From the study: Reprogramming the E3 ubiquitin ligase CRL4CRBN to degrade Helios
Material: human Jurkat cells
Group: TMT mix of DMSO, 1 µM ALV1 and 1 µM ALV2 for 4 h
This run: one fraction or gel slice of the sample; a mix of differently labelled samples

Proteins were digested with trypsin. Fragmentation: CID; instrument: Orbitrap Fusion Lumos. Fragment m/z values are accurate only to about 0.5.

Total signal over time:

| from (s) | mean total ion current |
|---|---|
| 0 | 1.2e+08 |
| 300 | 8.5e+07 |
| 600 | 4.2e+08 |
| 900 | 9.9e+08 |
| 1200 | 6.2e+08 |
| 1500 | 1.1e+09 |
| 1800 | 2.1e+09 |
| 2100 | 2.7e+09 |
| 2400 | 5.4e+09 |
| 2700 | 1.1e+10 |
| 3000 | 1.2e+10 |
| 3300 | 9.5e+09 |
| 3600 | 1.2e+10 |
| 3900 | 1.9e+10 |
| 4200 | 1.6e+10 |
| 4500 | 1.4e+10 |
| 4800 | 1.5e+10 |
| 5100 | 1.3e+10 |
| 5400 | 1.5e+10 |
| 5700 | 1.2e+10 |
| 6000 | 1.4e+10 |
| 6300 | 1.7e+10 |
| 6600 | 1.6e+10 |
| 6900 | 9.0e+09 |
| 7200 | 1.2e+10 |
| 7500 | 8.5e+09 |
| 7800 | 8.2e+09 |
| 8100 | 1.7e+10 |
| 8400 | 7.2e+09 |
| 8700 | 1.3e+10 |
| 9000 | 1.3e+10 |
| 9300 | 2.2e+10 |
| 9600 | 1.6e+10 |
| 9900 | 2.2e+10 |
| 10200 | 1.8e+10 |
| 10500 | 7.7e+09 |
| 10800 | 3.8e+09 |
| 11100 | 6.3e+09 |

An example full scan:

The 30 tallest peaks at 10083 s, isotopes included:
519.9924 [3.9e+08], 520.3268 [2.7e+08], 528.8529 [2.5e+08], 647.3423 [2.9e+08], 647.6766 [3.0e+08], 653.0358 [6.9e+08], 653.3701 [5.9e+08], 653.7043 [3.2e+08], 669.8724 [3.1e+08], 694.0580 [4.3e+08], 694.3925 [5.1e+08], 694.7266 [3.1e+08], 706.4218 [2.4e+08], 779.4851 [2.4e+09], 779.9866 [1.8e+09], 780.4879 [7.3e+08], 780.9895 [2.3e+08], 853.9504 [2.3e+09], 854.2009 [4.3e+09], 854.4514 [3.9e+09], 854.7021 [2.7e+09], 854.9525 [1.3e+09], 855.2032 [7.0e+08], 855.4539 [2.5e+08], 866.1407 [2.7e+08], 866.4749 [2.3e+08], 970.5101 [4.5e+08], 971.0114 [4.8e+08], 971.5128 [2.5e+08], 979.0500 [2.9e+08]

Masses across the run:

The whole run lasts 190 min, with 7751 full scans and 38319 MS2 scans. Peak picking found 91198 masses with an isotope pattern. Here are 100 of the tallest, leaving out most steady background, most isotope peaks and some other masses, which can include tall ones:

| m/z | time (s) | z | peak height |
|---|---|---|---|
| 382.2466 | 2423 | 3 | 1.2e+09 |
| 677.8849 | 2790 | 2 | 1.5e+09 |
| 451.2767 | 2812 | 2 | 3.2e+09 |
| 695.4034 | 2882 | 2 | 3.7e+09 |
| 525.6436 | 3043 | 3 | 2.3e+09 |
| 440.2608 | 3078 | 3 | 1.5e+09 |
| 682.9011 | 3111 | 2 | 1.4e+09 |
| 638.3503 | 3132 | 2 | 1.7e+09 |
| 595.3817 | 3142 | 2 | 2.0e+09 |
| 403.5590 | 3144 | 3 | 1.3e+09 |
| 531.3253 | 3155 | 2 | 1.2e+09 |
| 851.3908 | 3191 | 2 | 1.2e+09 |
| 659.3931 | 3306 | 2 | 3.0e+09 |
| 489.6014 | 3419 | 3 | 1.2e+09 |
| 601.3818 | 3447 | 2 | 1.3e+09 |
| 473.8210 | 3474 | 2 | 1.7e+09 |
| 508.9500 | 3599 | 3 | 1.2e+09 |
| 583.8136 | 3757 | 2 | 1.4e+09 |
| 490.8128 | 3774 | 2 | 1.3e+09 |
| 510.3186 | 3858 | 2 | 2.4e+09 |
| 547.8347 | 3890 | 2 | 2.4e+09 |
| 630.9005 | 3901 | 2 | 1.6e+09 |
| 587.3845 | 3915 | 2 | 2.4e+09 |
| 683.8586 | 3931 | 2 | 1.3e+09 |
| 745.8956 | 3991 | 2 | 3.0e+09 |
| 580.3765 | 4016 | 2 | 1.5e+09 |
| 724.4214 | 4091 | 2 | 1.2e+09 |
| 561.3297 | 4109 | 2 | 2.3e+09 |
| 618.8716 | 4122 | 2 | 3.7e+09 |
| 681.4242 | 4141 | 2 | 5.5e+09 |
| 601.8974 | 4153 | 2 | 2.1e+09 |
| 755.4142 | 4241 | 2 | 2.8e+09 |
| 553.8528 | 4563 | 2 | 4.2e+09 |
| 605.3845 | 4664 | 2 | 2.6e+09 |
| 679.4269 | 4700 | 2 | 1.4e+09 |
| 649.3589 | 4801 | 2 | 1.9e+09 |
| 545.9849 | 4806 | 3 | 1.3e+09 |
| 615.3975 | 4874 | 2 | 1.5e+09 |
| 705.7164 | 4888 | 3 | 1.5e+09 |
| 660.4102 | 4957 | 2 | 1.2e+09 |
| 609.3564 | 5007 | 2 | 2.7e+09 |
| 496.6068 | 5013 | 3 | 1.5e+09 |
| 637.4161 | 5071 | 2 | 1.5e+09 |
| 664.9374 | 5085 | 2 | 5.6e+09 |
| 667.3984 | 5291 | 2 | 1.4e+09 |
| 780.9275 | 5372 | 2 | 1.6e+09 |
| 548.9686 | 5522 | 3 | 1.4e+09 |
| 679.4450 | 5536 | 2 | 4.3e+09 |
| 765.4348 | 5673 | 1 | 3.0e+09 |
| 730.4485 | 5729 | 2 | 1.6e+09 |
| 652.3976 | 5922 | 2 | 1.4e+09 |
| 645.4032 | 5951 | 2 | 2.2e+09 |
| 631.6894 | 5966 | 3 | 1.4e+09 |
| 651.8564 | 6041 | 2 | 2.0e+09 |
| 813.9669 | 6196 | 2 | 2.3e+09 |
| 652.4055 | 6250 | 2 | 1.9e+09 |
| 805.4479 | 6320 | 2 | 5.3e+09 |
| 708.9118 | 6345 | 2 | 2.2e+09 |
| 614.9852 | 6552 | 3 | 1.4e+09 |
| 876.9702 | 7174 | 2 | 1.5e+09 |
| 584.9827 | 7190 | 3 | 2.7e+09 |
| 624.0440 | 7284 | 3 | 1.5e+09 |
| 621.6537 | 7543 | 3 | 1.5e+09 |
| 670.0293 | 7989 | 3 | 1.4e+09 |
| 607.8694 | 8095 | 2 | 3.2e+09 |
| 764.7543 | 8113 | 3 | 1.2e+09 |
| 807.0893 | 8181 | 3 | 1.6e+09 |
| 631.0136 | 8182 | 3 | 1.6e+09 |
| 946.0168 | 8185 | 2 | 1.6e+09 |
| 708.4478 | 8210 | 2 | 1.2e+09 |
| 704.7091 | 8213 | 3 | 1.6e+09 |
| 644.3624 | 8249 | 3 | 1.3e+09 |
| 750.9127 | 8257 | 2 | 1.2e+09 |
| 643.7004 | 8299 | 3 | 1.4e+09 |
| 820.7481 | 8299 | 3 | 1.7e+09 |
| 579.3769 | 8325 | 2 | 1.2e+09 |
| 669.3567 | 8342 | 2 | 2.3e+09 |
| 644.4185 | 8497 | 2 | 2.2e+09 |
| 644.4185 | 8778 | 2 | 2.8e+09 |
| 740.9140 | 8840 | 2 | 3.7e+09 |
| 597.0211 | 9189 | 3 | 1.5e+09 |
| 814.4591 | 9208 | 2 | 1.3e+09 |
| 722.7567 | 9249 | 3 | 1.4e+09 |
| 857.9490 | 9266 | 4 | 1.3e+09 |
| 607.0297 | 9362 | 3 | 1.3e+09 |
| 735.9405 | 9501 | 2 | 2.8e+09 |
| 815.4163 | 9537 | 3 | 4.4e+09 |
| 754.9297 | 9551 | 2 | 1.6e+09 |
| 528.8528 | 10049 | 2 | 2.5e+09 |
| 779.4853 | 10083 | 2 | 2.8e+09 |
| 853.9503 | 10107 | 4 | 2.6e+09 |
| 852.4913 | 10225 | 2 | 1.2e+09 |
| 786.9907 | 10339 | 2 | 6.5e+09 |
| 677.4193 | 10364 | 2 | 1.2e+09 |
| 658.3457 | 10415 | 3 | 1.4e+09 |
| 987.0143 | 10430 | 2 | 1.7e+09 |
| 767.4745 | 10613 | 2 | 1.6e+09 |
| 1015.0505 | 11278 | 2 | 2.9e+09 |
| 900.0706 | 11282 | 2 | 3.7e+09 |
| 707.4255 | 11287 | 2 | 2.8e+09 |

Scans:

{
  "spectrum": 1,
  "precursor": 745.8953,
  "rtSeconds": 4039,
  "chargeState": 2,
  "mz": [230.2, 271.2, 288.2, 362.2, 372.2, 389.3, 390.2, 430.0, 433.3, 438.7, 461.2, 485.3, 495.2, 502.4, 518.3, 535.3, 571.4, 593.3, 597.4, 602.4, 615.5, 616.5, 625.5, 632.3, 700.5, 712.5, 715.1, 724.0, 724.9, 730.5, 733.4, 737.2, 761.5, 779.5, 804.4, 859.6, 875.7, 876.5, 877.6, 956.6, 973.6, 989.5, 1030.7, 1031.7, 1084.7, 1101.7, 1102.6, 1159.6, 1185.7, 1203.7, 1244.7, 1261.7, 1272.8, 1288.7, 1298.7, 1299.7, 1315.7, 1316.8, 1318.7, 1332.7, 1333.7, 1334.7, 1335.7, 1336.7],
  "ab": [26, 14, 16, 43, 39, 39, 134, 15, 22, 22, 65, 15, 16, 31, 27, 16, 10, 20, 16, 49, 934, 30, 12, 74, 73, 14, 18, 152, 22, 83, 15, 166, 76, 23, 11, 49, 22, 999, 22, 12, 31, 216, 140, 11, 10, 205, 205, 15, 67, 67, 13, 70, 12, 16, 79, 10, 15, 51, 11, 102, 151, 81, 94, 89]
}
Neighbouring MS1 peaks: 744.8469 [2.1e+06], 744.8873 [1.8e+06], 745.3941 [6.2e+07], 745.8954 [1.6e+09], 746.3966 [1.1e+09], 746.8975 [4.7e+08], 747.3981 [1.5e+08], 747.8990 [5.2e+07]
Best candidate: (tmt)-C(cam)AGNEDIITLR
P(correct): 99%
Explained peaks: 362.2: a1, 372.2: y3-NH3, 389.3: y3, 390.2: b1, 433.3: a2, 461.2: b2, 502.4: y4, 518.3: b3, 615.5: y5, 616.5: y5 M+1, 632.3: b4, 730.5: y6, 737.2: precursor-H2O++, 761.5: b5, 859.6: y7, 876.5: b6, 877.6: b6 M+1, 973.6: y8, 989.5: b7, 1030.7: y9, 1031.7: y9 M+1, 1101.7: y10, 1102.6: b8, 1185.7: b9-H2O, 1203.7: b9, 1298.7: b10-H2O, 1316.8: b10

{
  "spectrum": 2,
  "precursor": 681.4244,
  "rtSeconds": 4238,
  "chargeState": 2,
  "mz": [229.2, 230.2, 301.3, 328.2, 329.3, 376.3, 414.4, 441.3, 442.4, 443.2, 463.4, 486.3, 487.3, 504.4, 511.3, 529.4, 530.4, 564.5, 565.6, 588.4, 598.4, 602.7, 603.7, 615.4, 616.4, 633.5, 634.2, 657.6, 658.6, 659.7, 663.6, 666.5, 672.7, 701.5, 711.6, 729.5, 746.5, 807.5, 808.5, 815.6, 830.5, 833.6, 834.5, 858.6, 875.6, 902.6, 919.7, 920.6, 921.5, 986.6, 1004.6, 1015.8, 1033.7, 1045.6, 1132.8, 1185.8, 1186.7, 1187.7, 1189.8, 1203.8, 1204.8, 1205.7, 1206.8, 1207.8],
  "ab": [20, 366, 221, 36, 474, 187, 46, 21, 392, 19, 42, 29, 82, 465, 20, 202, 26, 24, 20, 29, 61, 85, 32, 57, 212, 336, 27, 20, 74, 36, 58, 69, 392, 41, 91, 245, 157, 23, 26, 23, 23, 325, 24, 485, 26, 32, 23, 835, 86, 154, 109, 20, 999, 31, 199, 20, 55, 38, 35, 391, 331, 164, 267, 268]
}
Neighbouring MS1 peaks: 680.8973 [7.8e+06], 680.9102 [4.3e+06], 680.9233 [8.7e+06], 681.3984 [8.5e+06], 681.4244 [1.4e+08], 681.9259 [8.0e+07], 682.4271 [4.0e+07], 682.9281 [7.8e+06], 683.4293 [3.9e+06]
Best candidate: (tmt)-VISSIEQK(tmt)
P(correct): 70%
Close rivals: (tmt)-VLSSIEQK(tmt), 30%
The I/L forms fit the peaks equally well.
Explained peaks under the best match: 301.3: a1, 329.3: b1, 376.3: y1, 414.4: a2, 442.4: b2, 443.2: b2 M+1, 486.3: y2-H2O, 487.3: y2-NH3, 504.4: y2, 511.3: b3-H2O, 529.4: b3, 530.4: b3 M+1, 588.4: a4, 598.4: b4-H2O, 615.4: y3-H2O, 616.4: b4, 633.5: y3, 672.7: precursor-H2O++, 701.5: a5, 711.6: b5-H2O, 729.5: b5, 746.5: y4, 815.6: y5-H2O, 833.6: y5, 834.5: y5 M+1, 858.6: b6, 902.6: y6-H2O, 920.6: y6, 921.5: y6 M+1, 986.6: b7, 1015.8: y7-H2O, 1033.7: y7

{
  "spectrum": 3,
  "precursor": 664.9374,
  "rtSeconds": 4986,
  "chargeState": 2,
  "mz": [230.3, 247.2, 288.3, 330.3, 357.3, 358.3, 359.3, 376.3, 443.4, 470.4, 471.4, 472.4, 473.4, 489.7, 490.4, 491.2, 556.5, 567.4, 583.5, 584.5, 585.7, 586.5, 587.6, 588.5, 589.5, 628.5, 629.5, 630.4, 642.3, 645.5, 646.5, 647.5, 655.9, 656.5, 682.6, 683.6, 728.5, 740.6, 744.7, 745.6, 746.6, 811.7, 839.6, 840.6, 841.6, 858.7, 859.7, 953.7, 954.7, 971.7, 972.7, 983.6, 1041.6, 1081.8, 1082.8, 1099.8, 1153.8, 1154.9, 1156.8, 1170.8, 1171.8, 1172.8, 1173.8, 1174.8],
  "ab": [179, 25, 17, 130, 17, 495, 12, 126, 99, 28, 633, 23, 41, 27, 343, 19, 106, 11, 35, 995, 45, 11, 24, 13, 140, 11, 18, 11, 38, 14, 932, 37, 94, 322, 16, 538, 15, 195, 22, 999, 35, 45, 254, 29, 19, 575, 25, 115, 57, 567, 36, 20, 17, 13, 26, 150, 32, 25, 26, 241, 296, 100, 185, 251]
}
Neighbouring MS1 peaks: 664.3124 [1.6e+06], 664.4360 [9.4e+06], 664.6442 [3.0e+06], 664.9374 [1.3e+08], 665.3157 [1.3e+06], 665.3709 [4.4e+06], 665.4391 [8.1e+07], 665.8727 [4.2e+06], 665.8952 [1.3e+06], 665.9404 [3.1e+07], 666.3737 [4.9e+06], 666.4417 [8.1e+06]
Best candidate: (tmt)-QLIVGVNK(tmt)
P(correct): 75%
Close rivals: (tmt)-QILVGVNK(tmt), 20%
The I/L forms fit the peaks equally well.
Explained peaks under the best match: 330.3: a1, 358.3: b1, 376.3: y1, 443.4: a2, 471.4: b2, 473.4: y2-NH3, 490.4: y2, 556.5: a3, 567.4: b3-NH3, 584.5: b3, 585.7: b3 M+1, 589.5: y3, 646.5: y4, 647.5: y4 M+1, 655.9: precursor-H2O++, 683.6: b4, 740.6: b5, 745.6: y5, 746.6: y5 M+1, 811.7: a6, 839.6: b6, 840.6: b6 M+1, 858.7: y6, 859.7: y6 M+1, 953.7: b7, 971.7: y7, 972.7: y7 M+1

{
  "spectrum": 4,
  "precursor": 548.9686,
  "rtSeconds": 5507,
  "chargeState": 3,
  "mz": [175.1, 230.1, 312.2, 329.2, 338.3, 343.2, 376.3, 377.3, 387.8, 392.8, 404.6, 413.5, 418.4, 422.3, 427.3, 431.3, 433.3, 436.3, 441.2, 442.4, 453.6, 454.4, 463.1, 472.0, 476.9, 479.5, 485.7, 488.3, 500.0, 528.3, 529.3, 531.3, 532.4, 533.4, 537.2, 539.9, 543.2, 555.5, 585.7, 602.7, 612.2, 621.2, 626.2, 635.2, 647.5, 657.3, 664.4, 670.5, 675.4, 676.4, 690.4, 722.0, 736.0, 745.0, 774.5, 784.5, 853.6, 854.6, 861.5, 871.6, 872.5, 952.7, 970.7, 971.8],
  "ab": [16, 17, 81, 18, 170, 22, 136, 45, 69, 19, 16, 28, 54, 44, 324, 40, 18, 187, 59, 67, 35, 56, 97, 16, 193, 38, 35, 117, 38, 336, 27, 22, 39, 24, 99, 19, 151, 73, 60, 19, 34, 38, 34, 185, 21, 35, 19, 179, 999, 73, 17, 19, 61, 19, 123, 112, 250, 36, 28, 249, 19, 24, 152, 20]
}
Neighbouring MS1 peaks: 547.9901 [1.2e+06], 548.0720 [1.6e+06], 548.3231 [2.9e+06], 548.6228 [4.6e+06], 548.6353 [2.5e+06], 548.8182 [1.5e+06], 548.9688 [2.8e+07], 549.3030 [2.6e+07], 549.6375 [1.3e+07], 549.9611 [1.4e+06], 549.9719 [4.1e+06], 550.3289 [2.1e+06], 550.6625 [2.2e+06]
Best candidate: (tmt)-IVLDNSVFSEHR
P(correct): 99%
Explained peaks: 312.2: y2, 338.3: y5++, 343.2: b1, 387.8: y6++, 422.3: y7-H2O++, 427.3: b6-H2O++, 431.3: y7++, 436.3: b6++, 441.2: y3, 442.4: b2, 476.9: b7-H2O++, 488.3: y8++, 528.3: y4, 529.3: y4 M+1, 543.2: precursor-H2O+++, 555.5: b3, 657.3: y5-H2O, 670.5: b4, 675.4: y5, 676.4: y5 M+1, 736.0: b11++, 774.5: y6, 784.5: b5, 853.6: b6-H2O, 861.5: y7, 871.6: b6, 872.5: b6 M+1, 952.7: b7-H2O, 970.7: b7, 971.8: b7 M+1

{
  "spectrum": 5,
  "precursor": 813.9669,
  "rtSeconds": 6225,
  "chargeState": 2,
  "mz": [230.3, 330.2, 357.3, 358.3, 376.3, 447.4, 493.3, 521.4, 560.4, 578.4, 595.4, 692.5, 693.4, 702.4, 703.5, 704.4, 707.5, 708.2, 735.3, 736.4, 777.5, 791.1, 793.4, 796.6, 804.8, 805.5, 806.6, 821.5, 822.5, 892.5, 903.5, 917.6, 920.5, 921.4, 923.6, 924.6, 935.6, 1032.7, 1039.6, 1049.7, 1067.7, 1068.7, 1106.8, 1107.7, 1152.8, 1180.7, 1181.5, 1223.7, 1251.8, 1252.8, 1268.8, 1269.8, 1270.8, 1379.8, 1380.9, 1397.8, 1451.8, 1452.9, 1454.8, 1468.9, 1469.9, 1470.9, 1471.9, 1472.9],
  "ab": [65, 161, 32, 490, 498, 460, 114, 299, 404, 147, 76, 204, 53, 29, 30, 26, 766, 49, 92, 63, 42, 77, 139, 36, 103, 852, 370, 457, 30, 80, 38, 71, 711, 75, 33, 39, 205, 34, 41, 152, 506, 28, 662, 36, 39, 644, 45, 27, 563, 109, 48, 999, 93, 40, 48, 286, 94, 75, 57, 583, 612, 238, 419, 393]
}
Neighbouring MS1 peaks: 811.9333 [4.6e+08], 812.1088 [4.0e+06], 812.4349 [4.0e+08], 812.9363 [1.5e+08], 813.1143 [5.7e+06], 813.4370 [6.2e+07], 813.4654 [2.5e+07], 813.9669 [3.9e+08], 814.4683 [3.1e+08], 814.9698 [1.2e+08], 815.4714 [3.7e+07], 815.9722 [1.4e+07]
Best candidate: (tmt)-QYGNEVFLAK(tmt)
P(correct): 99%
Explained peaks: 330.2: a1, 358.3: b1, 376.3: y1, 447.4: y2, 493.3: a2, 521.4: b2, 560.4: y3 or b3-H2O, 578.4: b3, 692.5: b4, 693.4: b4 M+1, 707.5: y4, 793.4: a5, 804.8: precursor-H2O++, 806.6: y5, 821.5: b5, 822.5: b5 M+1, 892.5: a6, 903.5: b6-NH3, 917.6: y6-H2O, 920.5: b6, 921.4: b6 M+1, 935.6: y6, 1032.7: y7-NH3, 1039.6: a7, 1049.7: y7, 1067.7: b7, 1068.7: b7 M+1, 1106.8: y8, 1107.7: y8 M+1, 1180.7: b8, 1181.5: b8 M+1, 1223.7: a9, 1251.8: b9, 1269.8: y9, 1270.8: y9 M+1

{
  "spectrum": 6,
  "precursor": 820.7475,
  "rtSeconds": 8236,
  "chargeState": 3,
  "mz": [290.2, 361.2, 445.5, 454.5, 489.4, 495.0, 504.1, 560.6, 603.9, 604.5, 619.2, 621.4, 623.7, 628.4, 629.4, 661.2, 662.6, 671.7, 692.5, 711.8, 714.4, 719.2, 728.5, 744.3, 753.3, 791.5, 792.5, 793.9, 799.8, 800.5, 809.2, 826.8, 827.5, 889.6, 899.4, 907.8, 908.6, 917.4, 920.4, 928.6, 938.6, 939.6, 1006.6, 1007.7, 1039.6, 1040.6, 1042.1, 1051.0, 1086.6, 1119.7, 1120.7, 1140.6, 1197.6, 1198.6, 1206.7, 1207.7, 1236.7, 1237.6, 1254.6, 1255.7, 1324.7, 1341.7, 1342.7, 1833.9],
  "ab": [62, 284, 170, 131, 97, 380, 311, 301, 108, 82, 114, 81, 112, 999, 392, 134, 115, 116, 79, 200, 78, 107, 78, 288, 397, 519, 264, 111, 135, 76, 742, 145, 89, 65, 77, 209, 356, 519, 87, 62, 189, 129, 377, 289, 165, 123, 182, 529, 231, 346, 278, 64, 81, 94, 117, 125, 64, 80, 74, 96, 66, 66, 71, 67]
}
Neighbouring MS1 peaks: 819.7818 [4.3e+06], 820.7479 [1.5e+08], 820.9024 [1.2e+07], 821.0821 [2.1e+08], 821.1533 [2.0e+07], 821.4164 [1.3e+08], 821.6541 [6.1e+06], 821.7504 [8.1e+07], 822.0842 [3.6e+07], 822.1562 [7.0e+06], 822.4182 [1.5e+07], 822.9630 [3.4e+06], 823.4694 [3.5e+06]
Best candidate: (tmt)-DLYANTVLSGGTTM(ox)YPGIADR
P(correct): 99%
Explained peaks: 290.2: y2, 361.2: y3, 454.5: b6++, 504.1: b7++, 560.6: b8++, 603.9: b9++, 621.4: b3, 623.7: b10-H2O++, 628.4: y6, 629.4: y6 M+1, 661.2: b11++, 662.6: y13-H2O++, 671.7: y13++, 692.5: b4, 711.8: b12++, 753.3: b13-H2O++, 791.5: y7, 792.5: y7 M+1, 826.8: b14-H2O++, 889.6: b6-H2O, 917.4: b15++, 920.4: y18++, 938.6: y8, 939.6: y8 M+1, 1006.6: b7, 1007.7: b7 M+1, 1039.6: y9, 1040.6: y9 M+1, 1051.0: b18++, 1119.7: b8, 1120.7: b8 M+1, 1140.6: y10, 1197.6: y11, 1206.7: b9, 1236.7: y12-H2O, 1237.6: y12-NH3, 1254.6: y12, 1324.7: y13-NH3, 1341.7: y13

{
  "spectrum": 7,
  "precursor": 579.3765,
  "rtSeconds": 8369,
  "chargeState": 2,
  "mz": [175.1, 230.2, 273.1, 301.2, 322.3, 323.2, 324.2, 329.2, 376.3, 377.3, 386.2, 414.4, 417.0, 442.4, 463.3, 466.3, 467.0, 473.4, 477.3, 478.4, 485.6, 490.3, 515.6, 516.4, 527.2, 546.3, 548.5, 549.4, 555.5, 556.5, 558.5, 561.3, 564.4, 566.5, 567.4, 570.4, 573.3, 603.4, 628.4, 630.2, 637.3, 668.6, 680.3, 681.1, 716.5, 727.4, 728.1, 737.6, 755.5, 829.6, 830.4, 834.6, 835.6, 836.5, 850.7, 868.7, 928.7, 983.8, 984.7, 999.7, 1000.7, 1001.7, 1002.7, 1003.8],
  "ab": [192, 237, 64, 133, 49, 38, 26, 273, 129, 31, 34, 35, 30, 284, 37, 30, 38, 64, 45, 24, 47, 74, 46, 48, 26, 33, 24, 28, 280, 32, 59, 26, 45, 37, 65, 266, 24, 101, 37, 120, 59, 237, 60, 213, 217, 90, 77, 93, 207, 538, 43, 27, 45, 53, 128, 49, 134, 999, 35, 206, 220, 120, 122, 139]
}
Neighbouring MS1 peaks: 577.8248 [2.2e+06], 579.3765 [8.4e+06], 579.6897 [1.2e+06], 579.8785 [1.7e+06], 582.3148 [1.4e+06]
Best candidate: (tmt)-VIILSLDR
P(correct): 99%
Explained peaks: 175.1: y1, 273.1: y2-NH3, 301.2: a1, 329.2: b1, 386.2: y3-NH3, 414.4: a2, 442.4: b2, 473.4: y4-NH3, 490.3: y4, 555.5: b3, 556.5: b3 M+1, 570.4: precursor-H2O++, 603.4: y5, 668.6: b4, 716.5: y6, 737.6: b5-H2O, 755.5: b5, 829.6: y7, 830.4: y7 M+1, 850.7: b6-H2O, 868.7: b6, 983.8: b7, 984.7: b7 M+1

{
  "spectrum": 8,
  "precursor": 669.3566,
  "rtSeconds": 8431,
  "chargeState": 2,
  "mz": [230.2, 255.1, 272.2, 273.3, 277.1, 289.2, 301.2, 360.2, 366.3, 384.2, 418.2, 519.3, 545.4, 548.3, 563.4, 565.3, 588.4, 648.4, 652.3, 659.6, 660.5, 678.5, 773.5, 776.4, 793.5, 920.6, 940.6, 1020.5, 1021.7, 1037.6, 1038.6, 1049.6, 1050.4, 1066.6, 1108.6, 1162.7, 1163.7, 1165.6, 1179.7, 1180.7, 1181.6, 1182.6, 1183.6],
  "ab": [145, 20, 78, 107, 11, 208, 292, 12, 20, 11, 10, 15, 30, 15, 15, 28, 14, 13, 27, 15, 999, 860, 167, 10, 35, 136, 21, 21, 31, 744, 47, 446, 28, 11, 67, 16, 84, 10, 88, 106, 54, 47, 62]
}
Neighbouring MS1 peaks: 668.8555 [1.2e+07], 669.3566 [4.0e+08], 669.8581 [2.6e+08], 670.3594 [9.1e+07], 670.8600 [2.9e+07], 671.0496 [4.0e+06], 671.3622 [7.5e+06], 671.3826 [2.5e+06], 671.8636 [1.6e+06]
Best candidate: (tmt)-APFDLFENR
P(correct): 99%
Explained peaks: 272.2: y2-NH3, 273.3: a1, 289.2: y2, 301.2: b1, 545.4: b3, 565.3: y4, 660.5: precursor-H2O++, 678.5: y5, 773.5: b5, 793.5: y6, 920.6: b6, 940.6: y7, 1020.5: y8-NH3, 1021.7: a7, 1037.6: y8, 1038.6: y8 M+1, 1049.6: b7, 1163.7: b8

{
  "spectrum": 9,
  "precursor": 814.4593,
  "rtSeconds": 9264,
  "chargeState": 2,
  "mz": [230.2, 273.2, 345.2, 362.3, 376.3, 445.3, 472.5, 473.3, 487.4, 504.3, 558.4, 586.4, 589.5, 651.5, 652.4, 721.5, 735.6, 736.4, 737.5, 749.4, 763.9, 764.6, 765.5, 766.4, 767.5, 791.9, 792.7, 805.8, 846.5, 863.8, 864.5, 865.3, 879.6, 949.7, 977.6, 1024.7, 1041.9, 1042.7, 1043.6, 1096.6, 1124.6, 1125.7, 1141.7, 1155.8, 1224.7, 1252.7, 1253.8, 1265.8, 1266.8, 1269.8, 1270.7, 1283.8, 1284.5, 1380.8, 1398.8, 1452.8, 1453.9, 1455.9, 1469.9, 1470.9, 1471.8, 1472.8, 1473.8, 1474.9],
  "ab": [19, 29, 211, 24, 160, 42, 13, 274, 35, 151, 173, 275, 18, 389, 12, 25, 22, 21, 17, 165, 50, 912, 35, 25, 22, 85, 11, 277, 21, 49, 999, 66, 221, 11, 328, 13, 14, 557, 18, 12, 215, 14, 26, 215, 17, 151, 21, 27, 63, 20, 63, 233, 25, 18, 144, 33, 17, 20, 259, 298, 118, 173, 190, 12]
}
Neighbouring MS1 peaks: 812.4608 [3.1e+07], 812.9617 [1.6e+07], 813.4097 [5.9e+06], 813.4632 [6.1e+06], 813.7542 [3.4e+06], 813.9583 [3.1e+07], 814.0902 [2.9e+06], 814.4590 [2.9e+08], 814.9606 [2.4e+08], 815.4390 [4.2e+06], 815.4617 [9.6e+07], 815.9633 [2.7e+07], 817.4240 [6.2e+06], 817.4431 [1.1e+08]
Best candidate: (tmt)-DQIYDIFQK(tmt)
P(correct): 99%
Explained peaks: 345.2: b1, 376.3: y1, 445.3: a2, 473.3: b2, 487.4: y2-NH3, 504.3: y2, 558.4: a3, 586.4: b3, 651.5: y3, 652.4: y3 M+1, 721.5: a4, 749.4: b4, 764.6: y4, 765.5: y4 M+1, 805.8: precursor-H2O++, 846.5: b5-H2O, 864.5: b5, 879.6: y5, 977.6: b6, 1024.7: y6-H2O, 1042.7: y6, 1043.6: y6 M+1, 1124.6: b7, 1125.7: b7 M+1, 1155.8: y7, 1252.7: b8, 1253.8: b8 M+1, 1265.8: y8-H2O, 1266.8: y8-NH3, 1283.8: y8

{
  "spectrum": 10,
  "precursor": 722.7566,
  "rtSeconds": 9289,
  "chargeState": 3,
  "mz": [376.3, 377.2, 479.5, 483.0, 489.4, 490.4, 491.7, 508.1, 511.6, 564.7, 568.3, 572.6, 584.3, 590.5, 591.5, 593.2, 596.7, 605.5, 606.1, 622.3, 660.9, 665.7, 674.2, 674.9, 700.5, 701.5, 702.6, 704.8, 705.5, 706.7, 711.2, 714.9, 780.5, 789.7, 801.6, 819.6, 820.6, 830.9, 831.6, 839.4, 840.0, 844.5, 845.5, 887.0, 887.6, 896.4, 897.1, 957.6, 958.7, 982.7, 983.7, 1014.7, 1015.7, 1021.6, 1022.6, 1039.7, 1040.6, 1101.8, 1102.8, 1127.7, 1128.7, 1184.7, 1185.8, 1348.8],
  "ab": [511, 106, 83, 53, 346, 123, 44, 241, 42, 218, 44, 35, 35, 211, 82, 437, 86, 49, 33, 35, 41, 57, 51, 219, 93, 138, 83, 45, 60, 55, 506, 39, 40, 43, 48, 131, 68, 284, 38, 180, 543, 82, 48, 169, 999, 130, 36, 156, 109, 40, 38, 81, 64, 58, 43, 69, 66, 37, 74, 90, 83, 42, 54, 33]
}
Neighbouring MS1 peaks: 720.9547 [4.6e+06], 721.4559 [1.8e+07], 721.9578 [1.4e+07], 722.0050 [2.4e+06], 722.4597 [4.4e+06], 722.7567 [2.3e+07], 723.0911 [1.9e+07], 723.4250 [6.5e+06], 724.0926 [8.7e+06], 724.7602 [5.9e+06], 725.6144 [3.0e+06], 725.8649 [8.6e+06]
Best candidate: (tmt)-VNNSSLIGLGYTQTLK(tmt)
P(correct): 99%
Explained peaks: 376.3: y1, 377.2: y1 M+1, 479.5: b7++, 489.4: y2, 490.4: y2 M+1, 508.1: b8++, 564.7: b9++, 590.5: y3, 591.5: y3 M+1, 593.2: b10++, 605.5: y9++, 700.5: y4-H2O, 701.5: y4-NH3, 702.6: y4-NH3 M+1, 801.6: y5-H2O, 819.6: y5, 820.6: y5 M+1, 839.4: b14++, 844.5: b6, 845.5: b6 M+1, 887.0: b15-H2O++, 896.4: b15++, 957.6: b7, 958.7: b7 M+1, 982.7: y6, 1014.7: b8, 1015.7: b8 M+1, 1021.6: y7-H2O, 1039.7: y7, 1127.7: b9, 1184.7: b10

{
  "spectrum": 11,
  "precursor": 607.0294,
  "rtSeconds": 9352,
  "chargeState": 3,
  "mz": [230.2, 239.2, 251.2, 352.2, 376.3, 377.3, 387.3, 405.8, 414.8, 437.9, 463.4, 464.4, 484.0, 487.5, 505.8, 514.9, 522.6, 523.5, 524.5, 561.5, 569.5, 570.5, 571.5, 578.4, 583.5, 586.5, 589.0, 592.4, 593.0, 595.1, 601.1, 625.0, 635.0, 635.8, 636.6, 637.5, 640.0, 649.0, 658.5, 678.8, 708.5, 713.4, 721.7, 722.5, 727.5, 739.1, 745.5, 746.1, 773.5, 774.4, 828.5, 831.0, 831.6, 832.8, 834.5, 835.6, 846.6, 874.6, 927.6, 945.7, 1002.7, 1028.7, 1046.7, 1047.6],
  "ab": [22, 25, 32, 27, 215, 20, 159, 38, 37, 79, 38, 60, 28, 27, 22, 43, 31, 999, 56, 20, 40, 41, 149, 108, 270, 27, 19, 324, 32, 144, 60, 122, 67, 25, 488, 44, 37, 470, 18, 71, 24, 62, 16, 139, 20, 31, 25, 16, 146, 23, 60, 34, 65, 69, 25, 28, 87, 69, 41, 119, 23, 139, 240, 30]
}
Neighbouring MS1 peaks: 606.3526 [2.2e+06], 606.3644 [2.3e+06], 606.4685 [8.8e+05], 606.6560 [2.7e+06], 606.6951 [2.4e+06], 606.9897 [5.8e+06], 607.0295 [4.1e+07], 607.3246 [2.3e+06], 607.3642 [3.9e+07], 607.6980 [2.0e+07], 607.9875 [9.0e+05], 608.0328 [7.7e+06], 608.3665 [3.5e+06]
Best candidate: (tmt)-LLDSSTVTHLFK(tmt)
P(correct): 99%
Explained peaks: 376.3: y1, 377.3: y1 M+1, 387.3: y4++, 437.9: y5++, 523.5: y2, 524.5: y2 M+1, 571.5: b3, 583.5: b9-H2O++, 592.4: b9++, 625.0: y9++, 636.6: y3, 637.5: y3 M+1, 649.0: b10++, 658.5: b4, 722.5: b11++, 727.5: b5-H2O, 739.1: y11++, 745.5: b5, 773.5: y4, 774.4: y4 M+1, 828.5: b6-H2O, 846.6: b6, 874.6: y5, 927.6: b7-H2O, 945.7: b7, 1028.7: b8-H2O, 1046.7: b8, 1047.6: b8 M+1

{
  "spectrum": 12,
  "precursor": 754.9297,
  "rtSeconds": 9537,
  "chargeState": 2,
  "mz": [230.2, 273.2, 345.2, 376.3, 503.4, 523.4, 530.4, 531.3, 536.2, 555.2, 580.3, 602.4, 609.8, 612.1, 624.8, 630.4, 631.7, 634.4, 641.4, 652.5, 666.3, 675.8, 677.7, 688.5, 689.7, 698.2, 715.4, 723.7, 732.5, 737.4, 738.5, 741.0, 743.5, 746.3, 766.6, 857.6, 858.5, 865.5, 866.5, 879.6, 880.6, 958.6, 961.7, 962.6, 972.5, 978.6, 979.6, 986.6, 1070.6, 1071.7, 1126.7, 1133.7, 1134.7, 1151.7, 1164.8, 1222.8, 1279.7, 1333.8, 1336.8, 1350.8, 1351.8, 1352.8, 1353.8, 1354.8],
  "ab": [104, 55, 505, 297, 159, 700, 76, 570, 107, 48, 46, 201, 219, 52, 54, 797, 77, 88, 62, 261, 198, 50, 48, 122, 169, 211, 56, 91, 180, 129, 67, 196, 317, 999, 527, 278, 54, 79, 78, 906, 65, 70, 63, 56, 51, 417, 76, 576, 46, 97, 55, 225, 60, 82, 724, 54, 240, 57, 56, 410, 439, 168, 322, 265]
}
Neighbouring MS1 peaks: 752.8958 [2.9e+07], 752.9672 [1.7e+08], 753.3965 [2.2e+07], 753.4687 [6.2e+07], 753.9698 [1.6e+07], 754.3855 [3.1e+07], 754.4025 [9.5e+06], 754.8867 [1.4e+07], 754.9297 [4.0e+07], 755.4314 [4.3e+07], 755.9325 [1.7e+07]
Best candidate: (tmt)-DWVLNEFK(tmt)
P(correct): 99%
Explained peaks: 345.2: b1, 376.3: y1, 503.4: a2, 523.4: y2, 531.3: b2, 602.4: a3, 630.4: b3, 634.4: y3-H2O, 652.5: y3, 715.4: a4, 743.5: b4, 746.3: precursor-H2O++, 766.6: y4, 857.6: b5, 858.5: b5 M+1, 879.6: y5, 880.6: y5 M+1, 958.6: a6, 961.7: y6-NH3, 978.6: y6, 979.6: y6 M+1, 986.6: b6, 1133.7: b7, 1134.7: b7 M+1, 1164.8: y7

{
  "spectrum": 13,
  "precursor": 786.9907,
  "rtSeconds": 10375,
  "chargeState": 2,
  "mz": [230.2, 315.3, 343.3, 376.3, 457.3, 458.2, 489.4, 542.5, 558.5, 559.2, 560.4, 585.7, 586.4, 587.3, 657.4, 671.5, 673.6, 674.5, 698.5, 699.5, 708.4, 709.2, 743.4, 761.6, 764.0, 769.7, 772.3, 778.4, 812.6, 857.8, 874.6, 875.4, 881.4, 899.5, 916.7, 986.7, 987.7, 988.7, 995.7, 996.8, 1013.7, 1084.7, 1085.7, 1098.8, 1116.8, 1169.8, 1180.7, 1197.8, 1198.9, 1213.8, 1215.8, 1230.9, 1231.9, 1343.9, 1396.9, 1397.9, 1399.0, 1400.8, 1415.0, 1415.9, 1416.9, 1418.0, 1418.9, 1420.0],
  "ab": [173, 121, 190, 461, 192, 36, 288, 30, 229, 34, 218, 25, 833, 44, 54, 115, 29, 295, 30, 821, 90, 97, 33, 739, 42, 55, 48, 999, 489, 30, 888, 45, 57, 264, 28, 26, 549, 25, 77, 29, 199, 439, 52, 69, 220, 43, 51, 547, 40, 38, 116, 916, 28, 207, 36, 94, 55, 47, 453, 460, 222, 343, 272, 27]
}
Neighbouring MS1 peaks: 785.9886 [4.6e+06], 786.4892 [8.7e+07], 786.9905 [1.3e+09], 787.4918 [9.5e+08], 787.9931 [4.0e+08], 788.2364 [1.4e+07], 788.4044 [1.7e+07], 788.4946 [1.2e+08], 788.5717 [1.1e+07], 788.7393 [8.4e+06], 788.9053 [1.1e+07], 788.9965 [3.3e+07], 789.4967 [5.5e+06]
Best candidate: (tmt)-INEILSNALK(tmt)
P(correct): 99%
Explained peaks: 315.3: a1, 343.3: b1, 376.3: y1, 457.3: b2, 458.2: b2 M+1, 489.4: y2, 542.5: y3-H2O, 558.5: a3, 560.4: y3, 586.4: b3, 587.3: b3 M+1, 657.4: y4-NH3, 671.5: a4, 674.5: y4, 699.5: b4, 761.6: y5, 778.4: precursor-H2O++, 812.6: b5, 874.6: y6, 875.4: y6 M+1, 899.5: b6, 987.7: y7, 988.7: y7 M+1, 995.7: b7-H2O, 1013.7: b7, 1084.7: b8, 1085.7: b8 M+1, 1098.8: y8-H2O, 1116.8: y8, 1169.8: a9, 1180.7: b9-NH3, 1197.8: b9, 1198.9: b9 M+1, 1213.8: y9-NH3, 1230.9: y9, 1231.9: y9 M+1

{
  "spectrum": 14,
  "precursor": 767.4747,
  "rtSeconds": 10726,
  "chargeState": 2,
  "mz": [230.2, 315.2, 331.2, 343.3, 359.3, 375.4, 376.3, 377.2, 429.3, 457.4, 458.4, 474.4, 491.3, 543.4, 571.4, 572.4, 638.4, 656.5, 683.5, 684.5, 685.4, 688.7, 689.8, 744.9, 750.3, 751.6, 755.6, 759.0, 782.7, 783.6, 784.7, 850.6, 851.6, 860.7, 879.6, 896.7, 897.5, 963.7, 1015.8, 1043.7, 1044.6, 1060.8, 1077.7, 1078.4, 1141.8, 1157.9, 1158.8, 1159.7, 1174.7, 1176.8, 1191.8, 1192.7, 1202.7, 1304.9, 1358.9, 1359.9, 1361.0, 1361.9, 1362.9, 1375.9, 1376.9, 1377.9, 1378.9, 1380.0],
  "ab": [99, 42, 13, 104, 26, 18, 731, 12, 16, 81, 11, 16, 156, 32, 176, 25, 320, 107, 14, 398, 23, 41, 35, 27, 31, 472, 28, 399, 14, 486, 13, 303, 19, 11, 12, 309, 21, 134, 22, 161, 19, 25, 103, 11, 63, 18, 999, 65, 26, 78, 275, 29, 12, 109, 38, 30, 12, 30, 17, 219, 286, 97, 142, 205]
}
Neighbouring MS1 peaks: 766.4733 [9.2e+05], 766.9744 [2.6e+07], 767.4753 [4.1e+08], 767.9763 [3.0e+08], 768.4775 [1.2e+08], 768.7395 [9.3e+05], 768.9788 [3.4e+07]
Best candidate: (tmt)-LNNLVLFDK(tmt)
P(correct): 99%
Explained peaks: 315.2: a1, 343.3: b1, 359.3: y1-NH3, 376.3: y1, 377.2: y1 M+1, 429.3: a2, 457.4: b2, 458.4: b2 M+1, 491.3: y2, 543.4: a3, 571.4: b3, 572.4: b3 M+1, 638.4: y3, 656.5: a4, 684.5: b4, 685.4: b4 M+1, 751.6: y4, 755.6: a5, 759.0: precursor-H2O++, 783.6: b5, 784.7: b5 M+1, 850.6: y5, 851.6: y5 M+1, 879.6: b6-NH3, 896.7: b6, 897.5: b6 M+1, 963.7: y6, 1015.8: a7, 1043.7: b7, 1044.6: b7 M+1, 1060.8: y7-NH3, 1077.7: y7, 1141.8: b8-NH3, 1158.8: b8, 1159.7: b8 M+1, 1174.7: y8-NH3, 1191.8: y8, 1192.7: y8 M+1

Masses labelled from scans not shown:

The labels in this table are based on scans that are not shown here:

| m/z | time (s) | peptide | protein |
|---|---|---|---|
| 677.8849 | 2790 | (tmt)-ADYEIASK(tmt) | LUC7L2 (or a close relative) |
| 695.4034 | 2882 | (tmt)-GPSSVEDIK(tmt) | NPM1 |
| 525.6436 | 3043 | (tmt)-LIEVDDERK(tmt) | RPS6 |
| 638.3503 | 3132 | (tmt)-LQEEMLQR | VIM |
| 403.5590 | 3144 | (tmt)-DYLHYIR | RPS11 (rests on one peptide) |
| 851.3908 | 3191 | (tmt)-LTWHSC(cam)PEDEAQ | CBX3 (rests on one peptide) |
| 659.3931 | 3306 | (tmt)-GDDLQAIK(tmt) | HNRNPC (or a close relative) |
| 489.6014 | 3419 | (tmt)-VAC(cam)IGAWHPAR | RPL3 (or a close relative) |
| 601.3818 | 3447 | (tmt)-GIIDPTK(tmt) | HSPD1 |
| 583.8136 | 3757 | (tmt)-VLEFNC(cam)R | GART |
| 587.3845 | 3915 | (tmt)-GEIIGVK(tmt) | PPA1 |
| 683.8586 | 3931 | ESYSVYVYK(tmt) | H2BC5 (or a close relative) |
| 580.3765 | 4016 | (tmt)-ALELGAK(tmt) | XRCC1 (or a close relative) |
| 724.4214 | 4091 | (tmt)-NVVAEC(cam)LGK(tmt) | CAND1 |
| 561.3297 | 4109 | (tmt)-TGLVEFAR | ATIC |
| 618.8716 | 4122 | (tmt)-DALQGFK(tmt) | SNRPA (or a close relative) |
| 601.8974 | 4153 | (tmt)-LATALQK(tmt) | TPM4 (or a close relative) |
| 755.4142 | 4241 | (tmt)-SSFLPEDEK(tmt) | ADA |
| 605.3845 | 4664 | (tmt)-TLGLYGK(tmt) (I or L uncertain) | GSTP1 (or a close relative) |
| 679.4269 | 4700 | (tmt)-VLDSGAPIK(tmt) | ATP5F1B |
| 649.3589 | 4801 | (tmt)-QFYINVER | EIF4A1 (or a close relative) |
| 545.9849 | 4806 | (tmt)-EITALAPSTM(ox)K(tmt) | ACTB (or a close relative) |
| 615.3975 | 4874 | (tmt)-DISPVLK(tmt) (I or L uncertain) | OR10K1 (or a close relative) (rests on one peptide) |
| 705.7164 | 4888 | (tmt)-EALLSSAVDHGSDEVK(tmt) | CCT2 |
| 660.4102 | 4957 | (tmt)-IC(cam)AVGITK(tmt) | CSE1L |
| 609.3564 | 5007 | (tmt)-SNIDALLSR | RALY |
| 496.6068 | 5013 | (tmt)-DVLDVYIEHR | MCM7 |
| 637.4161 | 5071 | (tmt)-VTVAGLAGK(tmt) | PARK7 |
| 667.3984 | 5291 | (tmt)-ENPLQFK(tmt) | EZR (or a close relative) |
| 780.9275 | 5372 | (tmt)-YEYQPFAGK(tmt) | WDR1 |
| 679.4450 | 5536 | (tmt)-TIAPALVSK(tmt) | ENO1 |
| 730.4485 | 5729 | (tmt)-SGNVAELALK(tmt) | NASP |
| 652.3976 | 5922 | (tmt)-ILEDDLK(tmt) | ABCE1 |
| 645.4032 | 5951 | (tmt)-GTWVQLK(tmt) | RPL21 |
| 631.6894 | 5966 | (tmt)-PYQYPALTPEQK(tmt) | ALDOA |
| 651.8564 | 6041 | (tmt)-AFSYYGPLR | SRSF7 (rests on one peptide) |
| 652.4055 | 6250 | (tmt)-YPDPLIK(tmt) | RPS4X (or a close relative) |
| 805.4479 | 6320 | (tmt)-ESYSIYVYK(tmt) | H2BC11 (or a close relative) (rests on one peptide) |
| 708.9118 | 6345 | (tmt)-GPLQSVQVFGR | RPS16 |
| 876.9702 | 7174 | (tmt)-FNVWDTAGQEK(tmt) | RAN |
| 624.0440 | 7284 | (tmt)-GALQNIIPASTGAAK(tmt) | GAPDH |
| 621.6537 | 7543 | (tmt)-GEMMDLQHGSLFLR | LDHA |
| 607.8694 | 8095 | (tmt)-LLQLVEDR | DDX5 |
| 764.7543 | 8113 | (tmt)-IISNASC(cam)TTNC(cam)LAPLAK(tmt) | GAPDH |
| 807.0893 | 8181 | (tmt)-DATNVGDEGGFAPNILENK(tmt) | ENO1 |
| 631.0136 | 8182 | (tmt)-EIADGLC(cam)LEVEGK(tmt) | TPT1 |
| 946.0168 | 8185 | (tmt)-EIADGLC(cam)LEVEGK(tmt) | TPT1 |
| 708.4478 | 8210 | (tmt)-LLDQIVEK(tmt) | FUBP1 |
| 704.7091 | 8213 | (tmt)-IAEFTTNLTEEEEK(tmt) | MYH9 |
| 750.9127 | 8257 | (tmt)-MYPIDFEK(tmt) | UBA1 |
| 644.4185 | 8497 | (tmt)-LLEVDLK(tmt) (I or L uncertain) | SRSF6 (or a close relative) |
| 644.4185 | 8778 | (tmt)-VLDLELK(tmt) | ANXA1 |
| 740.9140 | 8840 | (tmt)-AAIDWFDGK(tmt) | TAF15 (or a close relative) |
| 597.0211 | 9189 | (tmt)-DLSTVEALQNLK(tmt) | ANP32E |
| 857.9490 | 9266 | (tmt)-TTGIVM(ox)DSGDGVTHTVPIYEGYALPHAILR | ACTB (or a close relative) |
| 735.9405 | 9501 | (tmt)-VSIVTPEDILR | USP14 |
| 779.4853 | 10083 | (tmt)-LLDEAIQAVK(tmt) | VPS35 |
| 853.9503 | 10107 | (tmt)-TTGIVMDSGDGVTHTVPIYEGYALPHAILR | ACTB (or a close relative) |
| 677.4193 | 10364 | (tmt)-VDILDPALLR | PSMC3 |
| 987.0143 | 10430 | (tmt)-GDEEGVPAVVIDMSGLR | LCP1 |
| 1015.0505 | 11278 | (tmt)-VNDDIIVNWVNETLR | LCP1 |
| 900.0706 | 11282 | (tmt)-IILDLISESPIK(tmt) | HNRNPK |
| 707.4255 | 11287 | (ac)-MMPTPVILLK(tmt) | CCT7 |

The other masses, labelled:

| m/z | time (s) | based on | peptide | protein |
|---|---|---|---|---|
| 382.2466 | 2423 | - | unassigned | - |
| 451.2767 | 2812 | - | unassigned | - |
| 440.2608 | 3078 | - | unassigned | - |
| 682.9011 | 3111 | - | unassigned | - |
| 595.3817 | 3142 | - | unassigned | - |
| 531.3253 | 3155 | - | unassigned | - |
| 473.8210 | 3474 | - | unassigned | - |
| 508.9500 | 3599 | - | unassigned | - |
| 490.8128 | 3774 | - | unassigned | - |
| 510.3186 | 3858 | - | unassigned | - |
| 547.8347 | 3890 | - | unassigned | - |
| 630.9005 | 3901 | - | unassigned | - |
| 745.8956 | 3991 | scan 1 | (tmt)-C(cam)AGNEDIITLR | PCNA |
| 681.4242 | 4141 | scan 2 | (tmt)-VISSIEQK(tmt) (I or L uncertain) | YWHAG (or a close relative) |
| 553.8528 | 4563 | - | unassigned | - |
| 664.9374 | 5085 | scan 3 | (tmt)-QLIVGVNK(tmt) (I or L uncertain) | EEF1A1 (or a close relative) |
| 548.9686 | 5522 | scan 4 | (tmt)-IVLDNSVFSEHR | CLTC (or a close relative) |
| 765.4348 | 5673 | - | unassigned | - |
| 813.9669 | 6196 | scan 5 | (tmt)-QYGNEVFLAK(tmt) | CCT8 |
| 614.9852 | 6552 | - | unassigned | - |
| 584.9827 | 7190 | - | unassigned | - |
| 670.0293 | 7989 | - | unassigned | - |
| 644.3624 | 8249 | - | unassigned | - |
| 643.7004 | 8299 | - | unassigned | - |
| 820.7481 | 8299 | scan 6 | (tmt)-DLYANTVLSGGTTM(ox)YPGIADR | ACTB (or a close relative) |
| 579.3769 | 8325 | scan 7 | (tmt)-VIILSLDR | EIF4G2 |
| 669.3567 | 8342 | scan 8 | (tmt)-APFDLFENR | HSP90AA1 |
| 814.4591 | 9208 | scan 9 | (tmt)-DQIYDIFQK(tmt) | EIF4A1 |
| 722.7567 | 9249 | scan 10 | (tmt)-VNNSSLIGLGYTQTLK(tmt) | VDAC1 |
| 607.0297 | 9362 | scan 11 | (tmt)-LLDSSTVTHLFK(tmt) | PSMA6 |
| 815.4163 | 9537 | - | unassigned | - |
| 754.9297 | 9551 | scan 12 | (tmt)-DWVLNEFK(tmt) | DDX5 |
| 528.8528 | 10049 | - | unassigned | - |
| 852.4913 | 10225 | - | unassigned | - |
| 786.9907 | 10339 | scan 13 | (tmt)-INEILSNALK(tmt) | HNRNPM |
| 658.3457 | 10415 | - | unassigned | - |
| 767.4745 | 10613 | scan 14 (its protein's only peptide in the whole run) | (tmt)-LNNLVLFDK(tmt) | RPS25 (rests on one peptide) |

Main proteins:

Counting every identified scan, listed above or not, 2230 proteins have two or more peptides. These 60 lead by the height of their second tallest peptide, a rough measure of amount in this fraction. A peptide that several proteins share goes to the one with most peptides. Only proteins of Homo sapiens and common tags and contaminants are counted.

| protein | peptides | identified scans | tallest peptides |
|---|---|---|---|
| Actin, cytoplasmic 1 (ACTB, P60709) | 29 | 169 | 2.6e+09 1.7e+09 1.3e+09 |
| Plastin-2 (LCP1, P13796) | 20 | 68 | 2.9e+09 1.7e+09 8.0e+08 |
| Alpha-enolase (ENO1, P06733) | 13 | 51 | 4.3e+09 1.6e+09 1.3e+09 |
| Probable ATP-dependent RNA helicase DDX5 (DDX5, P17844) | 8 | 20 | 3.2e+09 1.6e+09 5.9e+08 |
| Proliferating cell nuclear antigen (PCNA, P12004) | 5 | 19 | 3.0e+09 1.6e+09 8.0e+08 |
| Heterogeneous nuclear ribonucleoprotein M (HNRNPM, P52272) | 9 | 55 | 6.5e+09 1.5e+09 5.7e+08 |
| Eukaryotic initiation factor 4A-I (EIF4A1, P60842) | 8 | 17 | 1.9e+09 1.3e+09 5.4e+08 |
| Glyceraldehyde-3-phosphate dehydrogenase (GAPDH, P04406) | 14 | 36 | 1.5e+09 1.2e+09 1.1e+09 |
| Ubiquitin-like modifier-activating enzyme 1 (UBA1, P22314) | 11 | 32 | 1.6e+09 1.2e+09 7.2e+08 |
| Large ribosomal subunit protein eL21 (RPL21, P46778) | 3 | 7 | 2.2e+09 1.1e+09 6.6e+08 |
| Tropomyosin alpha-4 chain (TPM4, P67936) | 7 | 8 | 2.1e+09 1.0e+09 3.4e+08 |
| Transketolase (TKT, P29401) | 6 | 28 | 9.6e+08 9.1e+08 1.1e+08 |
| Inosine-5'-monophosphate dehydrogenase 2 (IMPDH2, P12268) | 6 | 10 | 9.8e+08 9.0e+08 1.8e+08 |
| Large ribosomal subunit protein uL3 (RPL3, P39023) | 6 | 12 | 1.2e+09 8.8e+08 6.1e+08 |
| U1 small nuclear ribonucleoprotein A (SNRPA, P09012) | 2 | 4 | 3.7e+09 8.5e+08 |
| Cullin-associated NEDD8-dissociated protein 1 (CAND1, Q86VP6) | 7 | 9 | 1.2e+09 8.2e+08 6.4e+08 |
| Spectrin beta chain, non-erythrocytic 1 (SPTBN1, Q01082) | 26 | 74 | 8.4e+08 7.9e+08 4.1e+08 |
| Peptidyl-prolyl cis-trans isomerase A (PPIA, P62937) | 12 | 79 | 8.1e+09 7.2e+08 1.2e+08 |
| Splicing factor 3B subunit 3 (SF3B3, Q15393) | 11 | 20 | 9.5e+08 6.7e+08 4.0e+08 |
| Eukaryotic translation initiation factor 5A-1 (EIF5A, P63241) | 3 | 7 | 2.5e+09 6.7e+08 4.6e+07 |
| Staphylococcal nuclease domain-containing protein 1 (SND1, Q7KZF4) | 7 | 14 | 9.3e+08 6.6e+08 2.9e+08 |
| Clathrin heavy chain 1 (CLTC, Q00610) | 12 | 30 | 1.4e+09 6.5e+08 6.2e+08 |
| T-complex protein 1 subunit theta (CCT8, P50990) | 14 | 20 | 2.3e+09 6.3e+08 1.1e+08 |
| Malate dehydrogenase, cytoplasmic (MDH1, P40925) | 5 | 14 | 1.0e+09 6.3e+08 5.4e+08 |
| Filamin-A (FLNA, P21333) | 23 | 28 | 8.4e+08 6.2e+08 4.2e+08 |
| U5 small nuclear ribonucleoprotein 200 kDa helicase (SNRNP200, O75643) | 10 | 23 | 7.3e+08 6.0e+08 5.2e+08 |
| Non-selective voltage-gated ion channel VDAC1 (VDAC1, P21796) | 7 | 20 | 1.4e+09 6.0e+08 3.9e+07 |
| Spectrin alpha chain, non-erythrocytic 1 (SPTAN1, Q13813) | 27 | 40 | 6.0e+08 5.9e+08 3.6e+08 |
| Talin-1 (TLN1, Q9Y490) | 13 | 20 | 6.7e+08 5.8e+08 3.8e+08 |
| Septin-6 (SEPTIN6, Q14141) | 6 | 12 | 1.0e+09 5.7e+08 9.9e+07 |
| Protein mago nashi homolog 2 (MAGOHB, Q96A72) | 4 | 7 | 1.8e+09 5.7e+08 8.1e+06 |
| KH domain-containing, RNA-binding, signal transduction-associated protein 1 (KHDRBS1, Q07666) | 7 | 23 | 9.7e+08 5.4e+08 3.4e+07 |
| Tyrosine--tRNA ligase, cytoplasmic (YARS1, P54577) | 6 | 7 | 5.7e+08 5.1e+08 2.8e+07 |
| Transferrin receptor protein 1 (TFRC, P02786) | 5 | 6 | 6.2e+08 5.1e+08 7.2e+07 |
| Heat shock protein HSP 90-alpha (HSP90AA1, P07900) | 13 | 23 | 2.3e+09 5.0e+08 1.1e+08 |
| Vimentin (VIM, P08670) | 7 | 22 | 1.7e+09 5.0e+08 2.6e+08 |
| Eukaryotic translation initiation factor 4 gamma 2 (EIF4G2, P78344) | 11 | 14 | 1.2e+09 5.0e+08 4.7e+07 |
| Signal recognition particle subunit SRP72 (SRP72, O76094) | 6 | 7 | 7.1e+08 4.9e+08 3.8e+07 |
| 26S proteasome non-ATPase regulatory subunit 11 (PSMD11, O00231) | 4 | 6 | 5.0e+08 4.9e+08 3.1e+08 |
| Elongation factor 1-alpha 1 (EEF1A1, P68104) (or a close relative) | 13 | 31 | 5.6e+09 4.7e+08 1.7e+08 |
| Heat shock protein 105 kDa (HSPH1, Q92598) | 7 | 13 | 7.4e+08 4.7e+08 1.1e+08 |
| Stress-70 protein, mitochondrial (HSPA9, P38646) | 11 | 28 | 6.2e+08 4.6e+08 3.2e+08 |
| Eukaryotic translation initiation factor 2 subunit 1 (EIF2S1, P05198) | 7 | 13 | 1.1e+09 4.6e+08 4.1e+08 |
| Calreticulin (CALR, P27797) | 10 | 11 | 7.1e+08 4.6e+08 3.3e+08 |
| ATP-dependent RNA helicase DDX1 (DDX1, Q92499) | 6 | 8 | 7.7e+08 4.6e+08 1.1e+08 |
| Serine-threonine kinase receptor-associated protein (STRAP, Q9Y3F4) | 6 | 15 | 4.5e+08 4.5e+08 1.3e+07 |
| Protein diaphanous homolog 1 (DIAPH1, O60610) | 10 | 14 | 4.8e+08 4.5e+08 1.6e+08 |
| 26S proteasome regulatory subunit 4 (PSMC1, P62191) | 3 | 15 | 5.1e+08 4.4e+08 4.3e+06 |
| eIF5-mimic protein 2 (BZW1, Q7L1Q6) | 3 | 8 | 4.9e+08 4.4e+08 4.1e+06 |
| Leucine-rich repeat-containing protein 59 (LRRC59, Q96AG4) | 3 | 4 | 4.5e+08 4.3e+08 1.8e+07 |
| Serine/threonine-protein kinase OSR1 (OXSR1, O95747) | 4 | 7 | 6.6e+08 4.2e+08 1.5e+07 |
| Thymocyte nuclear protein 1 (THYN1, Q9P016) | 3 | 5 | 8.2e+08 4.1e+08 8.5e+06 |
| Splicing factor 3B subunit 1 (SF3B1, O75533) | 13 | 17 | 7.5e+08 4.0e+08 9.6e+07 |
| Peptidyl-prolyl cis-trans isomerase FKBP4 (FKBP4, Q02790) | 7 | 10 | 4.9e+08 3.9e+08 7.3e+07 |
| Filamin-B (FLNB, O75369) | 19 | 35 | 4.8e+08 3.8e+08 2.5e+08 |
| Alanine--tRNA ligase, cytoplasmic (AARS1, P49588) | 7 | 12 | 4.1e+08 3.8e+08 4.4e+07 |
| Moesin (MSN, P26038) | 13 | 19 | 1.0e+09 3.7e+08 1.1e+08 |
| Inorganic pyrophosphatase (PPA1, Q15181) | 9 | 15 | 2.4e+09 3.7e+08 6.4e+07 |
| Programmed cell death 6-interacting protein (PDCD6IP, Q8WUM4) | 8 | 9 | 7.1e+08 3.7e+08 3.5e+07 |
| Proteasome subunit alpha type-4 (PSMA4, P25789) | 3 | 7 | 1.5e+09 3.6e+08 3.0e+07 |